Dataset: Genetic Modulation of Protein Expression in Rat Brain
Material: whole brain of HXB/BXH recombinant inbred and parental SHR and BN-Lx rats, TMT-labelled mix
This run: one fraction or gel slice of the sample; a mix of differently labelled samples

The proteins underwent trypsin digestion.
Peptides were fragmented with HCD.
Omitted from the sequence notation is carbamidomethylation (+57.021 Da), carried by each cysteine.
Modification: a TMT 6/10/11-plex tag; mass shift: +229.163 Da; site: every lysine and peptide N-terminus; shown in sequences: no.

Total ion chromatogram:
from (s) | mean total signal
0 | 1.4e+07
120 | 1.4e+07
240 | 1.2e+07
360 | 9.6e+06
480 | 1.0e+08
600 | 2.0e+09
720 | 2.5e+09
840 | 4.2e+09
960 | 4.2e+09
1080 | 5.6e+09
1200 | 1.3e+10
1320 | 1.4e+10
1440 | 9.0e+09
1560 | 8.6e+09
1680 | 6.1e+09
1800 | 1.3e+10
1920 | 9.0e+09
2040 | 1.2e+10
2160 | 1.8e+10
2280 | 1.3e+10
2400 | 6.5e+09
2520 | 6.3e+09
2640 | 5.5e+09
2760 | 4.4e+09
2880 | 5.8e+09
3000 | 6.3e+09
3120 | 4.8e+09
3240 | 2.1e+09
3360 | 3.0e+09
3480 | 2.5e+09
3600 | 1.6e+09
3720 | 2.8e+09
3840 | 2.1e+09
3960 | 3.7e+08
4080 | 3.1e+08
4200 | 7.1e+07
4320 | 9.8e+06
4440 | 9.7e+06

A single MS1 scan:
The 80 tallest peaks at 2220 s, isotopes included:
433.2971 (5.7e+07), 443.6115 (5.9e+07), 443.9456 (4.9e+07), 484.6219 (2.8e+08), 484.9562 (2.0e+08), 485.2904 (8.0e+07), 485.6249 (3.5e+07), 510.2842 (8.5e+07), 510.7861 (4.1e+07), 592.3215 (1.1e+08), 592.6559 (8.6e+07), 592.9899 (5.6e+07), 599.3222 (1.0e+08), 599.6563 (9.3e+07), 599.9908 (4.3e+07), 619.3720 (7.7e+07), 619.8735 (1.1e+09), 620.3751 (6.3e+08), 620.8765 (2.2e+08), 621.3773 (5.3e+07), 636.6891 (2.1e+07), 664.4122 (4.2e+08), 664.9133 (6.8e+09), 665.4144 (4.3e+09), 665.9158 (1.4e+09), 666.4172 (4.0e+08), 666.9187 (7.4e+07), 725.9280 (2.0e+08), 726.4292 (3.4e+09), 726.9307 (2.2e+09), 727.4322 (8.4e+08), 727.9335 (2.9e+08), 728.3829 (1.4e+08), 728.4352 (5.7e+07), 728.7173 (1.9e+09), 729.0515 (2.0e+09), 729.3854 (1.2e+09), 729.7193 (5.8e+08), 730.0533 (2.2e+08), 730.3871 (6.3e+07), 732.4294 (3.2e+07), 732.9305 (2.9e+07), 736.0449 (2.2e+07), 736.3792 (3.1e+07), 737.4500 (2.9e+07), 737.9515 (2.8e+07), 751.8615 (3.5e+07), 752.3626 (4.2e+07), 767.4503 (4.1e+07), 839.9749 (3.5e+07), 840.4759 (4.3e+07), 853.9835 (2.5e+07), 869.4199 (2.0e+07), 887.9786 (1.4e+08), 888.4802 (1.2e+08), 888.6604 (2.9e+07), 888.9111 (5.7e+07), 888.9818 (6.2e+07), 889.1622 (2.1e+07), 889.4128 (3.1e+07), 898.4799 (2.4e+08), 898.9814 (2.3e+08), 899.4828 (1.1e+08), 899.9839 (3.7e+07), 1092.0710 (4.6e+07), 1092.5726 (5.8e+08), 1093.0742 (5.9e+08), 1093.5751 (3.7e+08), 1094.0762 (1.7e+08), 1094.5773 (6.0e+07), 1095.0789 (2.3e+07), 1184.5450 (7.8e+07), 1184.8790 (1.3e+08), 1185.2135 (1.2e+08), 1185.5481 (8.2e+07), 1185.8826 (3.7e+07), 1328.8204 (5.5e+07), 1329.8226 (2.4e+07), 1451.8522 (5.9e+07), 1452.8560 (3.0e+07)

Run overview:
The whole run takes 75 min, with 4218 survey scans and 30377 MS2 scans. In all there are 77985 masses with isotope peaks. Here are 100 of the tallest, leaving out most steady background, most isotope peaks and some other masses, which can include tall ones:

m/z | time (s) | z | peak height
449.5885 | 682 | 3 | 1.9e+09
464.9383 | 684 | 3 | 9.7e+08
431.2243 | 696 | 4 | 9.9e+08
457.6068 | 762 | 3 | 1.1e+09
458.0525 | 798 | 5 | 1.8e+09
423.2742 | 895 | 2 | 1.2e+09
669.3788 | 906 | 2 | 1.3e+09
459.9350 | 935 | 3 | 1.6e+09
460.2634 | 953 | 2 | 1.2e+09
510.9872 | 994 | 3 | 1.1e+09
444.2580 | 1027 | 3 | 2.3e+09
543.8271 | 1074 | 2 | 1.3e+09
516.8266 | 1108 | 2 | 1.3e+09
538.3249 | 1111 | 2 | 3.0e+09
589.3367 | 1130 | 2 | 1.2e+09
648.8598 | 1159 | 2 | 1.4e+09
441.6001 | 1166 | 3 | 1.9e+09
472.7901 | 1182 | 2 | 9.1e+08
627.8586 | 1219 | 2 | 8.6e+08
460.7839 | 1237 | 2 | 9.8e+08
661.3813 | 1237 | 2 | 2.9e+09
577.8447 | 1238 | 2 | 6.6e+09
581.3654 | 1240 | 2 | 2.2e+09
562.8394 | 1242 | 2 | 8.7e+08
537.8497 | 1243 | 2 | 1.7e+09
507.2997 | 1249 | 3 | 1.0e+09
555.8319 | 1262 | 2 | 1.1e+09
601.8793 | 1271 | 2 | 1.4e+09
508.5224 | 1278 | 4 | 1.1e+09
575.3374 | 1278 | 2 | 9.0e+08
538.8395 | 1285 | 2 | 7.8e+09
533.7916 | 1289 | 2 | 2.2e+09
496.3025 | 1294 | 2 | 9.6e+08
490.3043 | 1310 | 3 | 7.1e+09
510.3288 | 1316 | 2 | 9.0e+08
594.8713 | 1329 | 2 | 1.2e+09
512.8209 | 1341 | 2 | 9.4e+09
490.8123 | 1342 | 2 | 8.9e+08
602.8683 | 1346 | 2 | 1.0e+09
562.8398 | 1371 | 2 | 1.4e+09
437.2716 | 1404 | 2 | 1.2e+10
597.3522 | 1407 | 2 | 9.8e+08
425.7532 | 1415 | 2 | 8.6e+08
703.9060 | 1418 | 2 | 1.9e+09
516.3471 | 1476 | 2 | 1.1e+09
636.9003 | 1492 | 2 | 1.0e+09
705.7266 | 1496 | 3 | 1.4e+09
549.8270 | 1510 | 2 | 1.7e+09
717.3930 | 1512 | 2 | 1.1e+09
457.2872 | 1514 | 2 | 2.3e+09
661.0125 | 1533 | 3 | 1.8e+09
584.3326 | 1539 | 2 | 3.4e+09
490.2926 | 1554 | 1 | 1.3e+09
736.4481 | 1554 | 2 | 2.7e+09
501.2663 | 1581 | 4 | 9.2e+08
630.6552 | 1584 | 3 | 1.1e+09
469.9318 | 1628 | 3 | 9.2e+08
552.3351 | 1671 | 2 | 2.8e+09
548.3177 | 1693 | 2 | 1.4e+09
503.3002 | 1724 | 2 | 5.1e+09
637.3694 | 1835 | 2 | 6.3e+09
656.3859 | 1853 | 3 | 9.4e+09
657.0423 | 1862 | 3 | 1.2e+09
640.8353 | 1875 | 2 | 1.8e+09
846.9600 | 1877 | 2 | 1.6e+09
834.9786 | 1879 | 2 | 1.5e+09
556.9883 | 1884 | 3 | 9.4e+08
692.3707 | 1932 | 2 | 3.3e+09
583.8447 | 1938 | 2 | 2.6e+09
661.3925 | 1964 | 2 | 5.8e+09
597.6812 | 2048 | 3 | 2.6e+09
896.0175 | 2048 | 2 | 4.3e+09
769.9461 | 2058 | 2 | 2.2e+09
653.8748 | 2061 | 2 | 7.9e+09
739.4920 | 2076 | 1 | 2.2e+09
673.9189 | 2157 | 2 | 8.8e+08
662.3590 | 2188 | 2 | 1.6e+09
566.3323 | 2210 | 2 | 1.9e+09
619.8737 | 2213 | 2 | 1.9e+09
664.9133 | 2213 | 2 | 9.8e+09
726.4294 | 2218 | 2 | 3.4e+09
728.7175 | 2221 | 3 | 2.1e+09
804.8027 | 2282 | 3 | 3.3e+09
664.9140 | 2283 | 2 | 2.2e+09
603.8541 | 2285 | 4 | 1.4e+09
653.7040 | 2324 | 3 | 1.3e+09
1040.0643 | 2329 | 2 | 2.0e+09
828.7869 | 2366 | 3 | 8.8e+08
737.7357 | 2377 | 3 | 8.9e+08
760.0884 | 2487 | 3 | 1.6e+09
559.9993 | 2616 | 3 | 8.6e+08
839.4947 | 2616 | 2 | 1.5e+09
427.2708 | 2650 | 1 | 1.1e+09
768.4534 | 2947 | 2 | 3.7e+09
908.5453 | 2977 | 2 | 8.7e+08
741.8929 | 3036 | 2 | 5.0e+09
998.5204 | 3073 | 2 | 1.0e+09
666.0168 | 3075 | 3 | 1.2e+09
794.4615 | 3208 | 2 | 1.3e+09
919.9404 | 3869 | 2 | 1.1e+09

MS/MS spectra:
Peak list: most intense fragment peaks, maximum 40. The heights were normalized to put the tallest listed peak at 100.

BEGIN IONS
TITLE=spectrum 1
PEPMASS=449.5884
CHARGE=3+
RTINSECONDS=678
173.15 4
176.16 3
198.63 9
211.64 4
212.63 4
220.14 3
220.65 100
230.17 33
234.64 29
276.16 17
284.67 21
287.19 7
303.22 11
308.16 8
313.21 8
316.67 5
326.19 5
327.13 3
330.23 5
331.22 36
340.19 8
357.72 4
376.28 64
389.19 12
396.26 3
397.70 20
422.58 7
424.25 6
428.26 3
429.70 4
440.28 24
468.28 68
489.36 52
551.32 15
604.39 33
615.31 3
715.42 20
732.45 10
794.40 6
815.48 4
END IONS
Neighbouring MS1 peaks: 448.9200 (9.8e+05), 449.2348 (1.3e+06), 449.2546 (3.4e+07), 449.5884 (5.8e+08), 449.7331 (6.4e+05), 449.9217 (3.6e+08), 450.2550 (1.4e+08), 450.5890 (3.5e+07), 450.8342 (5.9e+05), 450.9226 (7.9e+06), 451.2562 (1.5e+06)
Marked peaks: 230.17 cleaved tag, 234.64 b2^2+, 303.22 a1, 308.16 b3^2+, 331.22 b1, 357.72 y4-H2O^2+, 376.28 y1, 428.26 prec-CH4SO^3+, 429.70 b5^2+, 440.28 a2, 468.28 b2, 489.36 y2, 551.32 b3-CH4SO, 604.39 y3, 615.31 b3, 715.42 y4-NH3, 732.45 y4, 794.40 b5-CH4SO, 815.48 y5-CH4SO
Leading candidate: THM[Oxidation]QDLK, 99%

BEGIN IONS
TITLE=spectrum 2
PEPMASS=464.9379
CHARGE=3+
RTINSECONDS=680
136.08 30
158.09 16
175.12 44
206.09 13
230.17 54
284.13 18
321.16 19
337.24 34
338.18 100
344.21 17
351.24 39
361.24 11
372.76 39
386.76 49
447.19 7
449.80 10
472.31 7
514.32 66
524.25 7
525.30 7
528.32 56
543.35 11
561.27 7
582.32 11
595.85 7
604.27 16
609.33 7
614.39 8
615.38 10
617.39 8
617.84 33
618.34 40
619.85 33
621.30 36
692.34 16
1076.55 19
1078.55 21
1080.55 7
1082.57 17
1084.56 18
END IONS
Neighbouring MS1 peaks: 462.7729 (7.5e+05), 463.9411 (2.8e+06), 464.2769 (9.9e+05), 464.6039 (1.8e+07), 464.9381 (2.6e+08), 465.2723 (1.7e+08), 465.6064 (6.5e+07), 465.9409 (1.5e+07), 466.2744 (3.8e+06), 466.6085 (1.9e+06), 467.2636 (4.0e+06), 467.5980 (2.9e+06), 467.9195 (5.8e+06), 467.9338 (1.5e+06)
Marked peaks: 136.08 Imm-Y, 158.09 y1-NH3, 175.12 y1, 230.17 cleaved tag, 284.13 internal PGE, 321.16 y2-NH3, 338.18 y2, 344.21 b1, 351.24 b2^2+, 386.76 b3^2+, 447.19 internal PGEY, 524.25 y4, 525.30 y7^2+, 528.32 b6^2+, 604.27 y5-NH3, 621.30 y5, 692.34 y6
Leading candidate: NKAPGEYR, 99%

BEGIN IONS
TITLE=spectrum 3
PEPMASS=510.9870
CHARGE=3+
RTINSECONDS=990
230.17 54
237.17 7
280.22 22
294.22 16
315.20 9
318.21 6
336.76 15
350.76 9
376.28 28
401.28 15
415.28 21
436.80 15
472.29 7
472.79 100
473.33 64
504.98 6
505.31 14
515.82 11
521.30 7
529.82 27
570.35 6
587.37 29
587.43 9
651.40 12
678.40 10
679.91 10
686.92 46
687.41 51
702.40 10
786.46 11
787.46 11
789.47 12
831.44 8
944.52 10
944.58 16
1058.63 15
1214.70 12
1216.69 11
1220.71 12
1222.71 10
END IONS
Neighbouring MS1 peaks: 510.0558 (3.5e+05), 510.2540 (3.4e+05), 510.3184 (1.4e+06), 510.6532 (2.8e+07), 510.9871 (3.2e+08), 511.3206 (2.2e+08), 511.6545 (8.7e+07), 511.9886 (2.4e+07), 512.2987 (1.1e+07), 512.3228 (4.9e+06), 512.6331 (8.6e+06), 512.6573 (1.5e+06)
Marked peaks: 230.17 cleaved tag, 237.17 y2^2+, 294.22 b1^2+, 350.76 b2^2+, 376.28 y1, 415.28 b3^2+, 472.79 b4^2+, 473.33 y2, 504.98 prec-H2O^3+, 505.31 prec-NH3^3+, 521.30 b5-NH3^2+, 529.82 b5^2+, 570.35 y3-NH3, 587.37 y3, 587.43 b1, 702.40 y4, 831.44 y5, 944.52 y6, 944.58 b4, 1058.63 b5
Leading candidate: KLEDNPK, 99%

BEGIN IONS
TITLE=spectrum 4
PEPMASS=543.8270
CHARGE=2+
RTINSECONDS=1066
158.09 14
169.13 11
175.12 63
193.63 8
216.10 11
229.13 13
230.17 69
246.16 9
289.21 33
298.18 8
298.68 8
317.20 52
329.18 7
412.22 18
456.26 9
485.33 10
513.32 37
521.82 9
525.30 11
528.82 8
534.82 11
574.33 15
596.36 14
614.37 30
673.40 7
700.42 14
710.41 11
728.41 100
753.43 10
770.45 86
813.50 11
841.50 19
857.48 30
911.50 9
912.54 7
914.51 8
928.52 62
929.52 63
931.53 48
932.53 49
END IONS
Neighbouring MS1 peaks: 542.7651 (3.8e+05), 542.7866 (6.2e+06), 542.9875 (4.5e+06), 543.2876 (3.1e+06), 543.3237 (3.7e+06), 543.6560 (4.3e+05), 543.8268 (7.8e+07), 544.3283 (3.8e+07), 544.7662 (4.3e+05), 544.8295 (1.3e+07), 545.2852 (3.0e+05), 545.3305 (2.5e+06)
Marked peaks: 158.09 y1-NH3, 175.12 y1, 216.10 internal TN, 229.13 y2-NH3, 230.17 cleaved tag, 246.16 y2, 289.21 a1, 298.18 internal PVT, 317.20 b1, 329.18 internal TNI, 412.22 internal PVTN, 456.26 y4-NH3, 485.33 a3, 513.32 b3, 525.30 internal PVTNI, 534.82 prec-H2O^2+, 574.33 y5, 596.36 b4-H2O, 614.37 b4, 673.40 y6, 700.42 a5, 710.41 b5-H2O, 728.41 b5, 753.43 y7-NH3, 770.45 y7, 813.50 a6, 841.50 b6, 912.54 b7
Leading candidate: SPVTNIAR, 99%

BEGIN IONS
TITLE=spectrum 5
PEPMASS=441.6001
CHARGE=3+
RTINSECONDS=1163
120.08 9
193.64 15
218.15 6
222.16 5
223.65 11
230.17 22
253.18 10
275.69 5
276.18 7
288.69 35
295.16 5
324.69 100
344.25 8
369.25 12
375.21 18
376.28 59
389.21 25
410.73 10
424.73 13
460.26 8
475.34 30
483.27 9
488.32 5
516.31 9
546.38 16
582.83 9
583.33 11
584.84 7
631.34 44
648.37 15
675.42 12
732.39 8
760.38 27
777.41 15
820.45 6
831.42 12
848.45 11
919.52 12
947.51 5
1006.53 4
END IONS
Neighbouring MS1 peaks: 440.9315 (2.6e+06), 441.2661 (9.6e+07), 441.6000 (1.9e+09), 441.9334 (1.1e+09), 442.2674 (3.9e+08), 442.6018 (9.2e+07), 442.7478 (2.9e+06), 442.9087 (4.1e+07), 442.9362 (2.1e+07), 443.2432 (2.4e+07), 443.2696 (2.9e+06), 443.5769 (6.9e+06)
Marked peaks: 120.08 Imm-F, 193.64 b1^2+, 230.17 cleaved tag, 324.69 b3^2+, 376.28 y1, 389.21 b4^2+, 424.73 b5^2+, 475.34 y2, 516.31 b2-NH3, 546.38 y3, 631.34 b3-NH3, 648.37 b3, 675.42 y4, 760.38 b4-NH3, 777.41 b4, 820.45 a5, 831.42 b5-NH3, 848.45 b5, 919.52 a6, 947.51 b6
Leading candidate: RFDEAVK, 99%

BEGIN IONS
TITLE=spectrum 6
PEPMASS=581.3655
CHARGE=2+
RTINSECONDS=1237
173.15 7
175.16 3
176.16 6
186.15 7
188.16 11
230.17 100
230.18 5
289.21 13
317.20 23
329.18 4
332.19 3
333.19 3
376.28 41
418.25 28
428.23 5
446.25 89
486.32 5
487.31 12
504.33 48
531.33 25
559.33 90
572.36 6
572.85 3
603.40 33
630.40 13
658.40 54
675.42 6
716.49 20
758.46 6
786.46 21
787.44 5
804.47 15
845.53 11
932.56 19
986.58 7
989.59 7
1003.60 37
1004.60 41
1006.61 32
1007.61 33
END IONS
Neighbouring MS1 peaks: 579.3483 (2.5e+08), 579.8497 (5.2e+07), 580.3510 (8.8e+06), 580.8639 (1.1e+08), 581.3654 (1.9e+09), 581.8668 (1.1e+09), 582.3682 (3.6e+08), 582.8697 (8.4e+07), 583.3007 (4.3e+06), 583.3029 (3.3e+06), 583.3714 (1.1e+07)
Marked peaks: 230.17 cleaved tag, 289.21 a1, 317.20 b1, 376.28 y1, 418.25 a2, 428.23 b2-H2O, 446.25 b2, 486.32 y3-H2O, 487.31 y3-NH3, 504.33 y3, 531.33 a3, 559.33 b3, 572.36 prec-H2O^2+, 572.85 prec-NH3^2+, 603.40 y4, 630.40 a4, 658.40 b4, 716.49 y5, 758.46 a6, 786.46 b6, 845.53 y6
Leading candidate: SELVAGK, 95%

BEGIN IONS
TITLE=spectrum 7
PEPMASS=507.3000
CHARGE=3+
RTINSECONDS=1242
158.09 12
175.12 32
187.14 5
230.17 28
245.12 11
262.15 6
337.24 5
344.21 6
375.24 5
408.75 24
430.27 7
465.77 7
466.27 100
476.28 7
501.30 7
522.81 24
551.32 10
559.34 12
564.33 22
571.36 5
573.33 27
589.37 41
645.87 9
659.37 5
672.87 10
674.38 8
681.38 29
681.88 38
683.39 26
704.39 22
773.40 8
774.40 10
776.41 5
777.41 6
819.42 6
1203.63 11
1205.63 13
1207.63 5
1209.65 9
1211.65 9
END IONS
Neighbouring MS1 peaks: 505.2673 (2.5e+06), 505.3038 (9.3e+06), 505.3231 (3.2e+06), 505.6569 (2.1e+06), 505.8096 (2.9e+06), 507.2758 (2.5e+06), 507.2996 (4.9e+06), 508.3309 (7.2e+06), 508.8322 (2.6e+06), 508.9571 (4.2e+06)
Marked peaks: 158.09 y1-NH3, 175.12 y1, 230.17 cleaved tag, 245.12 y2-NH3, 262.15 y2, 344.21 b1, 375.24 y3, 408.75 b3^2+, 466.27 b4^2+, 476.28 y4, 501.30 prec-H2O^3+, 522.81 b5^2+, 564.33 b6-H2O^2+, 571.36 y5-H2O, 573.33 b6^2+, 589.37 y5, 704.39 y6, 819.42 y7
Leading candidate: NKDDLTLSR, 99%

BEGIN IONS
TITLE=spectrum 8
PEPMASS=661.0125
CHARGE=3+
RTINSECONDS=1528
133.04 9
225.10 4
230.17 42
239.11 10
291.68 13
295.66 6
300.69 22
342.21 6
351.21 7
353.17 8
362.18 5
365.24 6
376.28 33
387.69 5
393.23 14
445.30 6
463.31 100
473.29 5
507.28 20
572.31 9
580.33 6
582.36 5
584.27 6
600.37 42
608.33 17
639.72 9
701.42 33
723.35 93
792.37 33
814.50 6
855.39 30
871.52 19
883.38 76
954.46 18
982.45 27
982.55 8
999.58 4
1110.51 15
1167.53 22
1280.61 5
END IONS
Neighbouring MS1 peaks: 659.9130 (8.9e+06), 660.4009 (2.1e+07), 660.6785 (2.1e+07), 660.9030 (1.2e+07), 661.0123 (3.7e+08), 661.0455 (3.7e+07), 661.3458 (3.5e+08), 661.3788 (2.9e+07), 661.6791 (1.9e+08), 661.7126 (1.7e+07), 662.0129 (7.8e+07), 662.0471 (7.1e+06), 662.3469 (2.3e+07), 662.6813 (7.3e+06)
Marked peaks: 133.04 Imm-C(cam), 225.10 internal HS, 230.17 cleaved tag, 239.11 internal TH, 291.68 y3-H2O^2+, 300.69 y3^2+, 342.21 y4-H2O^2+, 351.21 y4^2+, 365.24 a1, 376.28 y1, 393.23 b1, 445.30 y2-H2O, 463.31 y2, 507.28 b2, 580.33 a3, 582.36 y3-H2O, 600.37 y3, 608.33 b3, 701.42 y4, 723.35 b4, 814.50 y5, 855.39 a5, 871.52 y6, 883.38 b5, 954.46 a6, 982.45 b6, 982.55 y7-NH3, 999.58 y7, 1110.51 b7, 1167.53 b8, 1280.61 b9
Leading candidate: YNTDCVQGLTHSK, 99%

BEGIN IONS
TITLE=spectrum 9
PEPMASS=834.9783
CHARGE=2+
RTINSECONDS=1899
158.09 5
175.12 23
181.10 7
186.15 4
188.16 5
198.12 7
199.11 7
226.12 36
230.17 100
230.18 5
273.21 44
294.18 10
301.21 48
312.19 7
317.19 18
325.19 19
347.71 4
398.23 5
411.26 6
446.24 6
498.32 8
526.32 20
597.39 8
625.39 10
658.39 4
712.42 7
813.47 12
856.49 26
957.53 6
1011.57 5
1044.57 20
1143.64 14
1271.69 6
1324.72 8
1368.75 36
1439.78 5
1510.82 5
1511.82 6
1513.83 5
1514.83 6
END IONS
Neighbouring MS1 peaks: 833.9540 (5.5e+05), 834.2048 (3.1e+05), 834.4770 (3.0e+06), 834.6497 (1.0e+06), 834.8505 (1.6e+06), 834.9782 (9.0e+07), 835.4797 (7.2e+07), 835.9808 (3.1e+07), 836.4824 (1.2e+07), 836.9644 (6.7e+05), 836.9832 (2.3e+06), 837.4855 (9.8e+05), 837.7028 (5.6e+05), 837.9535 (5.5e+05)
Marked peaks: 158.09 y1-NH3, 175.12 y1, 181.10 internal TP-H2O, 198.12 internal PQ-CO, 199.11 internal TP, 226.12 internal PQ, 230.17 cleaved tag, 273.21 a1, 294.18 internal PTL-H2O, 301.21 b1, 312.19 internal PTL, 317.19 y3, 325.19 internal PQV, 411.26 internal PTLV, 446.24 y4, 498.32 a3, 526.32 b3, 597.39 a4, 625.39 b4, 658.39 y6, 712.42 b5, 813.47 b6, 856.49 y8, 957.53 y9, 1011.57 b8, 1044.57 y10, 1143.64 y11, 1271.69 y12, 1368.75 y13
Leading candidate: APQVSTPTLVEAAR, 99%

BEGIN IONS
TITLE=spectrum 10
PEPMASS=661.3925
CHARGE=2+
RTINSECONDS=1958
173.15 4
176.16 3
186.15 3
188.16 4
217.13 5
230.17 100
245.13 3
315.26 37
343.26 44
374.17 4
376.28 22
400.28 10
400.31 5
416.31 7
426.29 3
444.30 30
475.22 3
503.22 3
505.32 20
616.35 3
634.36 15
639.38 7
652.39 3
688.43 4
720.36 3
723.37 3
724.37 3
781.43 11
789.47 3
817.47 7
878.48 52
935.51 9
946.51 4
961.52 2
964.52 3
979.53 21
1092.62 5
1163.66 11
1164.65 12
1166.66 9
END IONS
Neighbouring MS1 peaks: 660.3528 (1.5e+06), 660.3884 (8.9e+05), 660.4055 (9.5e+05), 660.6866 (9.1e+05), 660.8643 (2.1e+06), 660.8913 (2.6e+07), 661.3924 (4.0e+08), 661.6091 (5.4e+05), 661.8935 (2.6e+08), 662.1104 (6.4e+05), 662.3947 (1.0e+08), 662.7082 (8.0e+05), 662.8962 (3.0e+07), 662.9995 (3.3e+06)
Marked peaks: 217.13 internal PF-CO, 230.17 cleaved tag, 245.13 internal PF, 315.26 a1, 343.26 b1, 374.17 internal PFE, 376.28 y1, 416.31 a2, 426.29 b2-H2O, 444.30 b2, 475.22 internal TPFE, 503.22 internal PFEE, 505.32 y2, 616.35 y3-H2O, 634.36 y3, 652.39 prec-H2O^2+, 688.43 b4, 781.43 y4, 789.47 a5, 817.47 b5, 878.48 y5, 946.51 b6, 961.52 y6-H2O, 979.53 y6
Leading candidate: ITPFEEK, 99%

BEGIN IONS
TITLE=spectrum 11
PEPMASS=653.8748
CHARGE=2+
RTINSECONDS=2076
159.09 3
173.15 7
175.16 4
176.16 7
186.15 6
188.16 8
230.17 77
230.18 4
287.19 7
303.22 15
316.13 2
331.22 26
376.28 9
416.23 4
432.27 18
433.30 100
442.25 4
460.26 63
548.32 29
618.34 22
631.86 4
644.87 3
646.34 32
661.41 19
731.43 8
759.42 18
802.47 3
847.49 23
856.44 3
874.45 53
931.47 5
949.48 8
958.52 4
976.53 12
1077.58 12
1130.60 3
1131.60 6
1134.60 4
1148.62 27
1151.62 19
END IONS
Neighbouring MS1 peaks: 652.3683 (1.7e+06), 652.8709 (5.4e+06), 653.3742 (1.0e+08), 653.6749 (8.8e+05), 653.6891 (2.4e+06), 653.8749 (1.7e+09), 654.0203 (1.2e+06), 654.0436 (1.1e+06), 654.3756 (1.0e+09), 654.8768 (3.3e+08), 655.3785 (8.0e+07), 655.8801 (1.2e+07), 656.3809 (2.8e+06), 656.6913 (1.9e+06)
Marked peaks: 159.09 Imm-W, 230.17 cleaved tag, 303.22 a1, 316.13 internal EW, 331.22 b1, 376.28 y1, 432.27 a2, 433.30 y2, 442.25 b2-H2O, 460.26 b2, 548.32 y3, 618.34 a3, 644.87 prec-H2O^2+, 646.34 b3, 661.41 y4, 731.43 a4, 759.42 b4, 847.49 y5, 856.44 b5-H2O, 874.45 b5, 931.47 b6, 958.52 y6-H2O, 976.53 y6
Leading candidate: TEWLDGK, 99%

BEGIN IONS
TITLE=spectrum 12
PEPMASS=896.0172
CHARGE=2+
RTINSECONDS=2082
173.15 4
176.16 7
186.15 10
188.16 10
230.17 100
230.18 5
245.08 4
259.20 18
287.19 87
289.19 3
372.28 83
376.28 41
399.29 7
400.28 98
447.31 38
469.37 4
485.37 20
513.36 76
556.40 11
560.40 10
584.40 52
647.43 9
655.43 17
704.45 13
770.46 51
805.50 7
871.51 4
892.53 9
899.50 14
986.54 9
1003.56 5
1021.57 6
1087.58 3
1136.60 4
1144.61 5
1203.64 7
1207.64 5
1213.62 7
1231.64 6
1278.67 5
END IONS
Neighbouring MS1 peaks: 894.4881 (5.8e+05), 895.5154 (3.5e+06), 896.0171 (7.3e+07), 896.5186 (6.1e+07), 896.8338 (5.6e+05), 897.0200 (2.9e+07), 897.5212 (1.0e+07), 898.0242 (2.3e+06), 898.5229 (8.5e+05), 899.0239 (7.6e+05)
Marked peaks: 230.17 cleaved tag, 245.08 internal DE, 259.20 a1, 287.19 b1, 372.28 a2, 376.28 y1, 400.28 b2, 447.31 y2, 485.37 a3, 513.36 b3, 556.40 a4, 560.40 y3, 584.40 b4, 647.43 y4, 655.43 b5, 704.45 y5, 770.46 b6, 805.50 y6, 871.51 a7, 892.53 y7, 899.50 b7, 986.54 b8, 1003.56 y8-H2O, 1021.57 y8, 1087.58 b9, 1136.60 y9, 1144.61 b10, 1203.64 a11, 1207.64 y10, 1213.62 b11-H2O, 1231.64 b11, 1278.67 y11
Leading candidate: GILAADESTGSIAK, 99%

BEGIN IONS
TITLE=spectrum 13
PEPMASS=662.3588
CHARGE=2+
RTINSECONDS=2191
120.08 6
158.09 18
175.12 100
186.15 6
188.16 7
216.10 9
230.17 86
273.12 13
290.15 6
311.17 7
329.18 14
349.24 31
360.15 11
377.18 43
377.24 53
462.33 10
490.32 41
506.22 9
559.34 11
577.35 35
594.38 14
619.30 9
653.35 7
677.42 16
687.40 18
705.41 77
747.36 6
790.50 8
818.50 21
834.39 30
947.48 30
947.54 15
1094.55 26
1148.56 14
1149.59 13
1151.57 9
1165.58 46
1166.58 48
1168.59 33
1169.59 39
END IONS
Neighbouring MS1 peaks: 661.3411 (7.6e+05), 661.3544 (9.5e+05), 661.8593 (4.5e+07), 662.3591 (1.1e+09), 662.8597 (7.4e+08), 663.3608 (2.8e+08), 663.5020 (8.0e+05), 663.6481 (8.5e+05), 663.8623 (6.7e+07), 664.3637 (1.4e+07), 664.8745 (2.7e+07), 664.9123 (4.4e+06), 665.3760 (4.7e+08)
Marked peaks: 120.08 Imm-F, 158.09 y1-NH3, 175.12 y1, 216.10 internal SQ, 230.17 cleaved tag, 273.12 y2-NH3, 290.15 y2, 311.17 internal LSQ-H2O, 329.18 internal LSQ, 349.24 a1, 360.15 y3-NH3, 377.18 y3, 377.24 b1, 462.33 a2, 490.32 b2, 506.22 y4, 559.34 b3-H2O, 577.35 b3, 619.30 y5, 653.35 prec-H2O^2+, 677.42 a4, 687.40 b4-H2O, 705.41 b4, 747.36 y6, 790.50 a5, 818.50 b5, 834.39 y7, 947.48 y8, 947.54 b6, 1149.59 b8
Leading candidate: FLSQIESDR, 99%

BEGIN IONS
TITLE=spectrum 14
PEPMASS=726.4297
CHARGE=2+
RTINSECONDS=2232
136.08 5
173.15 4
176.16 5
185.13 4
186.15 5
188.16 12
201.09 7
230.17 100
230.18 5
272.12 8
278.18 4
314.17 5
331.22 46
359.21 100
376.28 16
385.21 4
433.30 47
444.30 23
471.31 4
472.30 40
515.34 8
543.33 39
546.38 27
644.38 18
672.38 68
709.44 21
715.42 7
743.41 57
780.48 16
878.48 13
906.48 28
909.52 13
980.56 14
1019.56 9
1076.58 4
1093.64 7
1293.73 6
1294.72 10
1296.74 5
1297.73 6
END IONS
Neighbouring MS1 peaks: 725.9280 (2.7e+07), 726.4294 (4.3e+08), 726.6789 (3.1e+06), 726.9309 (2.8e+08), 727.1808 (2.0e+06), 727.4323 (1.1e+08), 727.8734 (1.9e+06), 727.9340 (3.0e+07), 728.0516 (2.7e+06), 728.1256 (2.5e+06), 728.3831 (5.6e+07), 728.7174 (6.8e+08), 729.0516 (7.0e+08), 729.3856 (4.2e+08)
Marked peaks: 136.08 Imm-Y, 185.13 internal IA, 201.09 internal AE, 230.17 cleaved tag, 272.12 internal AEA, 314.17 internal IAE, 331.22 a1, 359.21 b1, 376.28 y1, 385.21 internal IAEA, 433.30 y2, 444.30 a2, 472.30 b2, 515.34 a3, 543.33 b3, 546.38 y3, 644.38 a4, 672.38 b4, 709.44 y4, 715.42 a5, 743.41 b5, 780.48 y5, 878.48 a6, 906.48 b6, 909.52 y6, 980.56 y7, 1019.56 b7, 1076.58 b8, 1093.64 y8
Leading candidate: EIAEAYLGK, 99%

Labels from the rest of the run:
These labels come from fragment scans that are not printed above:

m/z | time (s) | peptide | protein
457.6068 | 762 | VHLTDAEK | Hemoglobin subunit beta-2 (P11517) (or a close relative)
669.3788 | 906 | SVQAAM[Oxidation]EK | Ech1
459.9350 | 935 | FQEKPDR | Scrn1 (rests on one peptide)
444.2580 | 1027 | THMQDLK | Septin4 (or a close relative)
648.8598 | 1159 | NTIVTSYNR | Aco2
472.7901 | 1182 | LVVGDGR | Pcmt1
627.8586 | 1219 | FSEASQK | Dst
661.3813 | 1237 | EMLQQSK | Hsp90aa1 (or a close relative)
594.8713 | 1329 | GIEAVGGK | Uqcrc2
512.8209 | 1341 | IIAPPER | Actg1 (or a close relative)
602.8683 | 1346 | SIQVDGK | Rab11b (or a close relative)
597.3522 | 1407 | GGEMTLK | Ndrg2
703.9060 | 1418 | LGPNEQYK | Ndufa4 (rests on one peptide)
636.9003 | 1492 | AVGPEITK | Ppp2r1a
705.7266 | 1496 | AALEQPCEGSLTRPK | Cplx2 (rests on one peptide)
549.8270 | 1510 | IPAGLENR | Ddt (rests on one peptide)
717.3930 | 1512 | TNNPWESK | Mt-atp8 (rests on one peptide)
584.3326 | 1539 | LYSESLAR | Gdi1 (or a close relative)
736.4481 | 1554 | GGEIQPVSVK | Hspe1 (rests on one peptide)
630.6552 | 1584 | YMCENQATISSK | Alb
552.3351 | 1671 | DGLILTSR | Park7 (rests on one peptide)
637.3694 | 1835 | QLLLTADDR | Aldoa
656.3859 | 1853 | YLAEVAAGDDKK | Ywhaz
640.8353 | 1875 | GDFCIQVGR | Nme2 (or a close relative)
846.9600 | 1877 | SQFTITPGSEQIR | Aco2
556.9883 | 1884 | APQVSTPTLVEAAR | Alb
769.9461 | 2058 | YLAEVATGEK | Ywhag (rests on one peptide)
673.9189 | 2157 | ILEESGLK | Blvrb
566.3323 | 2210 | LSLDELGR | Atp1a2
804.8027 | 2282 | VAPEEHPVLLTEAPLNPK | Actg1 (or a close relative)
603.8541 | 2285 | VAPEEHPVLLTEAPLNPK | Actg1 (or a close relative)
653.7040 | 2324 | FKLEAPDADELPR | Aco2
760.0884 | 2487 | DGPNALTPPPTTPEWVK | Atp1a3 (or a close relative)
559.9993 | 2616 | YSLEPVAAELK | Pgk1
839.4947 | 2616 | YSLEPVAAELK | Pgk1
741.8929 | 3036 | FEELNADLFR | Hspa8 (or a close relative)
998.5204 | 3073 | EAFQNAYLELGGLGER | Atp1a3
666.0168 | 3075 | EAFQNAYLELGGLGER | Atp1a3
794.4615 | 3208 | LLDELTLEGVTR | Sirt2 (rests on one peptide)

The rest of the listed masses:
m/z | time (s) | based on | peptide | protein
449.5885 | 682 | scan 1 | THM[Oxidation]QDLK | Septin4 (or a close relative)
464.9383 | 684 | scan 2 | NKAPGEYR | Stxbp1
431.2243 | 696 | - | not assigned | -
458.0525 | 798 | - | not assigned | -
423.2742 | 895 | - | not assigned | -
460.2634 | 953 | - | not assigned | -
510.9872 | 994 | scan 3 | KLEDNPK | Eef1a2
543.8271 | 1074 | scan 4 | SPVTNIAR | Ap2m1
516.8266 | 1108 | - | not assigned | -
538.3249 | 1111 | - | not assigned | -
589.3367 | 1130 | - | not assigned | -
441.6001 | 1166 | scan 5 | RFDEAVK | Pfkp
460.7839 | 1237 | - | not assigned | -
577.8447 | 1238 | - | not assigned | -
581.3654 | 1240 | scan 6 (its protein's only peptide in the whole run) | SELVAGK | Rcor2 (rests on one peptide)
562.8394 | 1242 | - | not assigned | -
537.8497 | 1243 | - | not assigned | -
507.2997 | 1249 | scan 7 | NKDDLTLSR | Map2
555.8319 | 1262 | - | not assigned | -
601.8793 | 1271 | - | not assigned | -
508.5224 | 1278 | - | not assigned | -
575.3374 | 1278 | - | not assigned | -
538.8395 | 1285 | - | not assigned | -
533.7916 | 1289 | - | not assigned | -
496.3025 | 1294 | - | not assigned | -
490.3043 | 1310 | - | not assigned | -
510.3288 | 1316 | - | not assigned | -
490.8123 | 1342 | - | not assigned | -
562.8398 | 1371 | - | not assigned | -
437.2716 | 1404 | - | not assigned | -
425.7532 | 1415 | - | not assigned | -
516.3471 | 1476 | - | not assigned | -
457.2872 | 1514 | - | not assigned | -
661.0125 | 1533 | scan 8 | YNTDCVQGLTHSK | Atp1a3
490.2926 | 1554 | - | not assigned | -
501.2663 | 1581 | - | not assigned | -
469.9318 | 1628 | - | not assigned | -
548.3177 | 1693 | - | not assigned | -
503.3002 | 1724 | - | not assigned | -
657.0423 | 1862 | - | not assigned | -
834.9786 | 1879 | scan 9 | APQVSTPTLVEAAR | Alb
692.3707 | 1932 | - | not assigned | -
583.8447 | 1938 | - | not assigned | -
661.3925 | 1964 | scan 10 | ITPFEEK | Mdh2
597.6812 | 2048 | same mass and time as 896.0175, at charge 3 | GILAADESTGSIAK | Aldoa
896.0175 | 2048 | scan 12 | GILAADESTGSIAK | Aldoa
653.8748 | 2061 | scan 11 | TEWLDGK | Ppia
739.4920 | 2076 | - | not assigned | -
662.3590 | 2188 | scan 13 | FLSQIESDR | Hk1
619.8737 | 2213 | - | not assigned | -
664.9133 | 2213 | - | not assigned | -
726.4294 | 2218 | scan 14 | EIAEAYLGK | Hspa8
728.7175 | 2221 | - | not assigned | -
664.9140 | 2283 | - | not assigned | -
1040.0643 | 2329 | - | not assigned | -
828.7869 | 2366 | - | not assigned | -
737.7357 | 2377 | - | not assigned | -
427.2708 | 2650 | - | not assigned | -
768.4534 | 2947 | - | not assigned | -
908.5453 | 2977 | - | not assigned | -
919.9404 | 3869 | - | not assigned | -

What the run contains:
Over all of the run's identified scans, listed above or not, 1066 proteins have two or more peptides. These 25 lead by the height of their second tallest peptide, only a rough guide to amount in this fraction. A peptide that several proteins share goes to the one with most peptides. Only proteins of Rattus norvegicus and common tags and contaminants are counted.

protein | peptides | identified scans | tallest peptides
Malate dehydrogenase, mitochondrial (Mdh2, P04636) | 7 | 10 | 5.8e+09 4.9e+09 6.8e+07
Fructose-bisphosphate aldolase A (Aldoa, P05065) | 7 | 32 | 6.3e+09 4.3e+09 4.6e+07
Heat shock cognate 71 kDa protein (Hspa8, P63018) | 7 | 22 | 5.0e+09 3.4e+09 5.3e+07
Actin, cytoplasmic 2 (Actg1, P63259) (or a close relative) | 6 | 16 | 9.4e+09 3.3e+09 2.4e+08
Sodium/potassium-transporting ATPase subunit alpha-3 (Atp1a3, P06687) | 18 | 65 | 2.4e+09 1.8e+09 1.6e+09
Aconitate hydratase, mitochondrial (Aco2, Q9ER34) | 8 | 18 | 1.6e+09 1.4e+09 1.3e+09
Albumin (Alb, P02770) | 6 | 36 | 1.5e+09 1.1e+09 2.7e+08
Dihydropyrimidinase-related protein 2 (Dpysl2, P47942) | 9 | 59 | 3.8e+09 7.8e+08 7.4e+08
Ras-related protein Rab-11B (Rab11b, O35509) | 3 | 4 | 1.0e+09 7.6e+08 2.5e+06
Syntaxin-binding protein 1 (Stxbp1, P61765) | 5 | 32 | 9.7e+08 7.4e+08 8.3e+07
Heterogeneous nuclear ribonucleoproteins A2/B1 (Hnrnpa2b1, A7VJC2) | 4 | 14 | 2.0e+09 7.1e+08 3.1e+06
Actin-related protein 2/3 complex subunit 1A (Arpc1a, Q99PD4) | 3 | 4 | 8.1e+08 6.9e+08 1.2e+07
Microtubule-associated protein 2 (Map2, P15146) | 13 | 28 | 1.0e+09 6.5e+08 5.5e+08
ADP/ATP translocase 1 (Slc25a4, Q05962) | 4 | 12 | 6.6e+08 5.0e+08 9.7e+07
Vesicle-fusing ATPase (Nsf, Q9QUL6) | 6 | 9 | 8.1e+08 5.0e+08 2.4e+08
Tubulin alpha-1A chain (Tuba1a, P68370) (or a close relative) | 8 | 31 | 5.9e+08 4.5e+08 2.1e+08
Myelin basic protein (Mbp, P02688) | 5 | 19 | 6.7e+08 4.5e+08 8.8e+07
Glutamate dehydrogenase 1, mitochondrial (Glud1, P10860) | 5 | 29 | 5.6e+08 4.4e+08 1.8e+07
Ras-related protein Rab-10 (Rab10, P35281) | 2 | 3 | 1.2e+09 4.2e+08
Spectrin beta chain (Sptbn1, A6JQC5) | 11 | 15 | 5.7e+08 4.1e+08 1.9e+08
AP-2 complex subunit alpha-2 (Ap2a2, P18484) | 6 | 15 | 6.7e+08 4.0e+08 1.1e+08
F-actin-capping protein subunit beta (Capzb, Q5XI32) | 3 | 3 | 4.1e+08 3.9e+08 2.7e+07
Glycerol-3-phosphate dehydrogenase [NAD(+)], cytoplasmic (Gpd1, O35077) | 5 | 13 | 7.7e+08 3.5e+08 2.8e+07
Hexokinase-1 (Hk1, P05708) | 10 | 13 | 1.6e+09 3.3e+08 4.9e+07
Glyceraldehyde-3-phosphate dehydrogenase (Gapdh, P04797) | 5 | 24 | 8.3e+08 3.2e+08 9.6e+06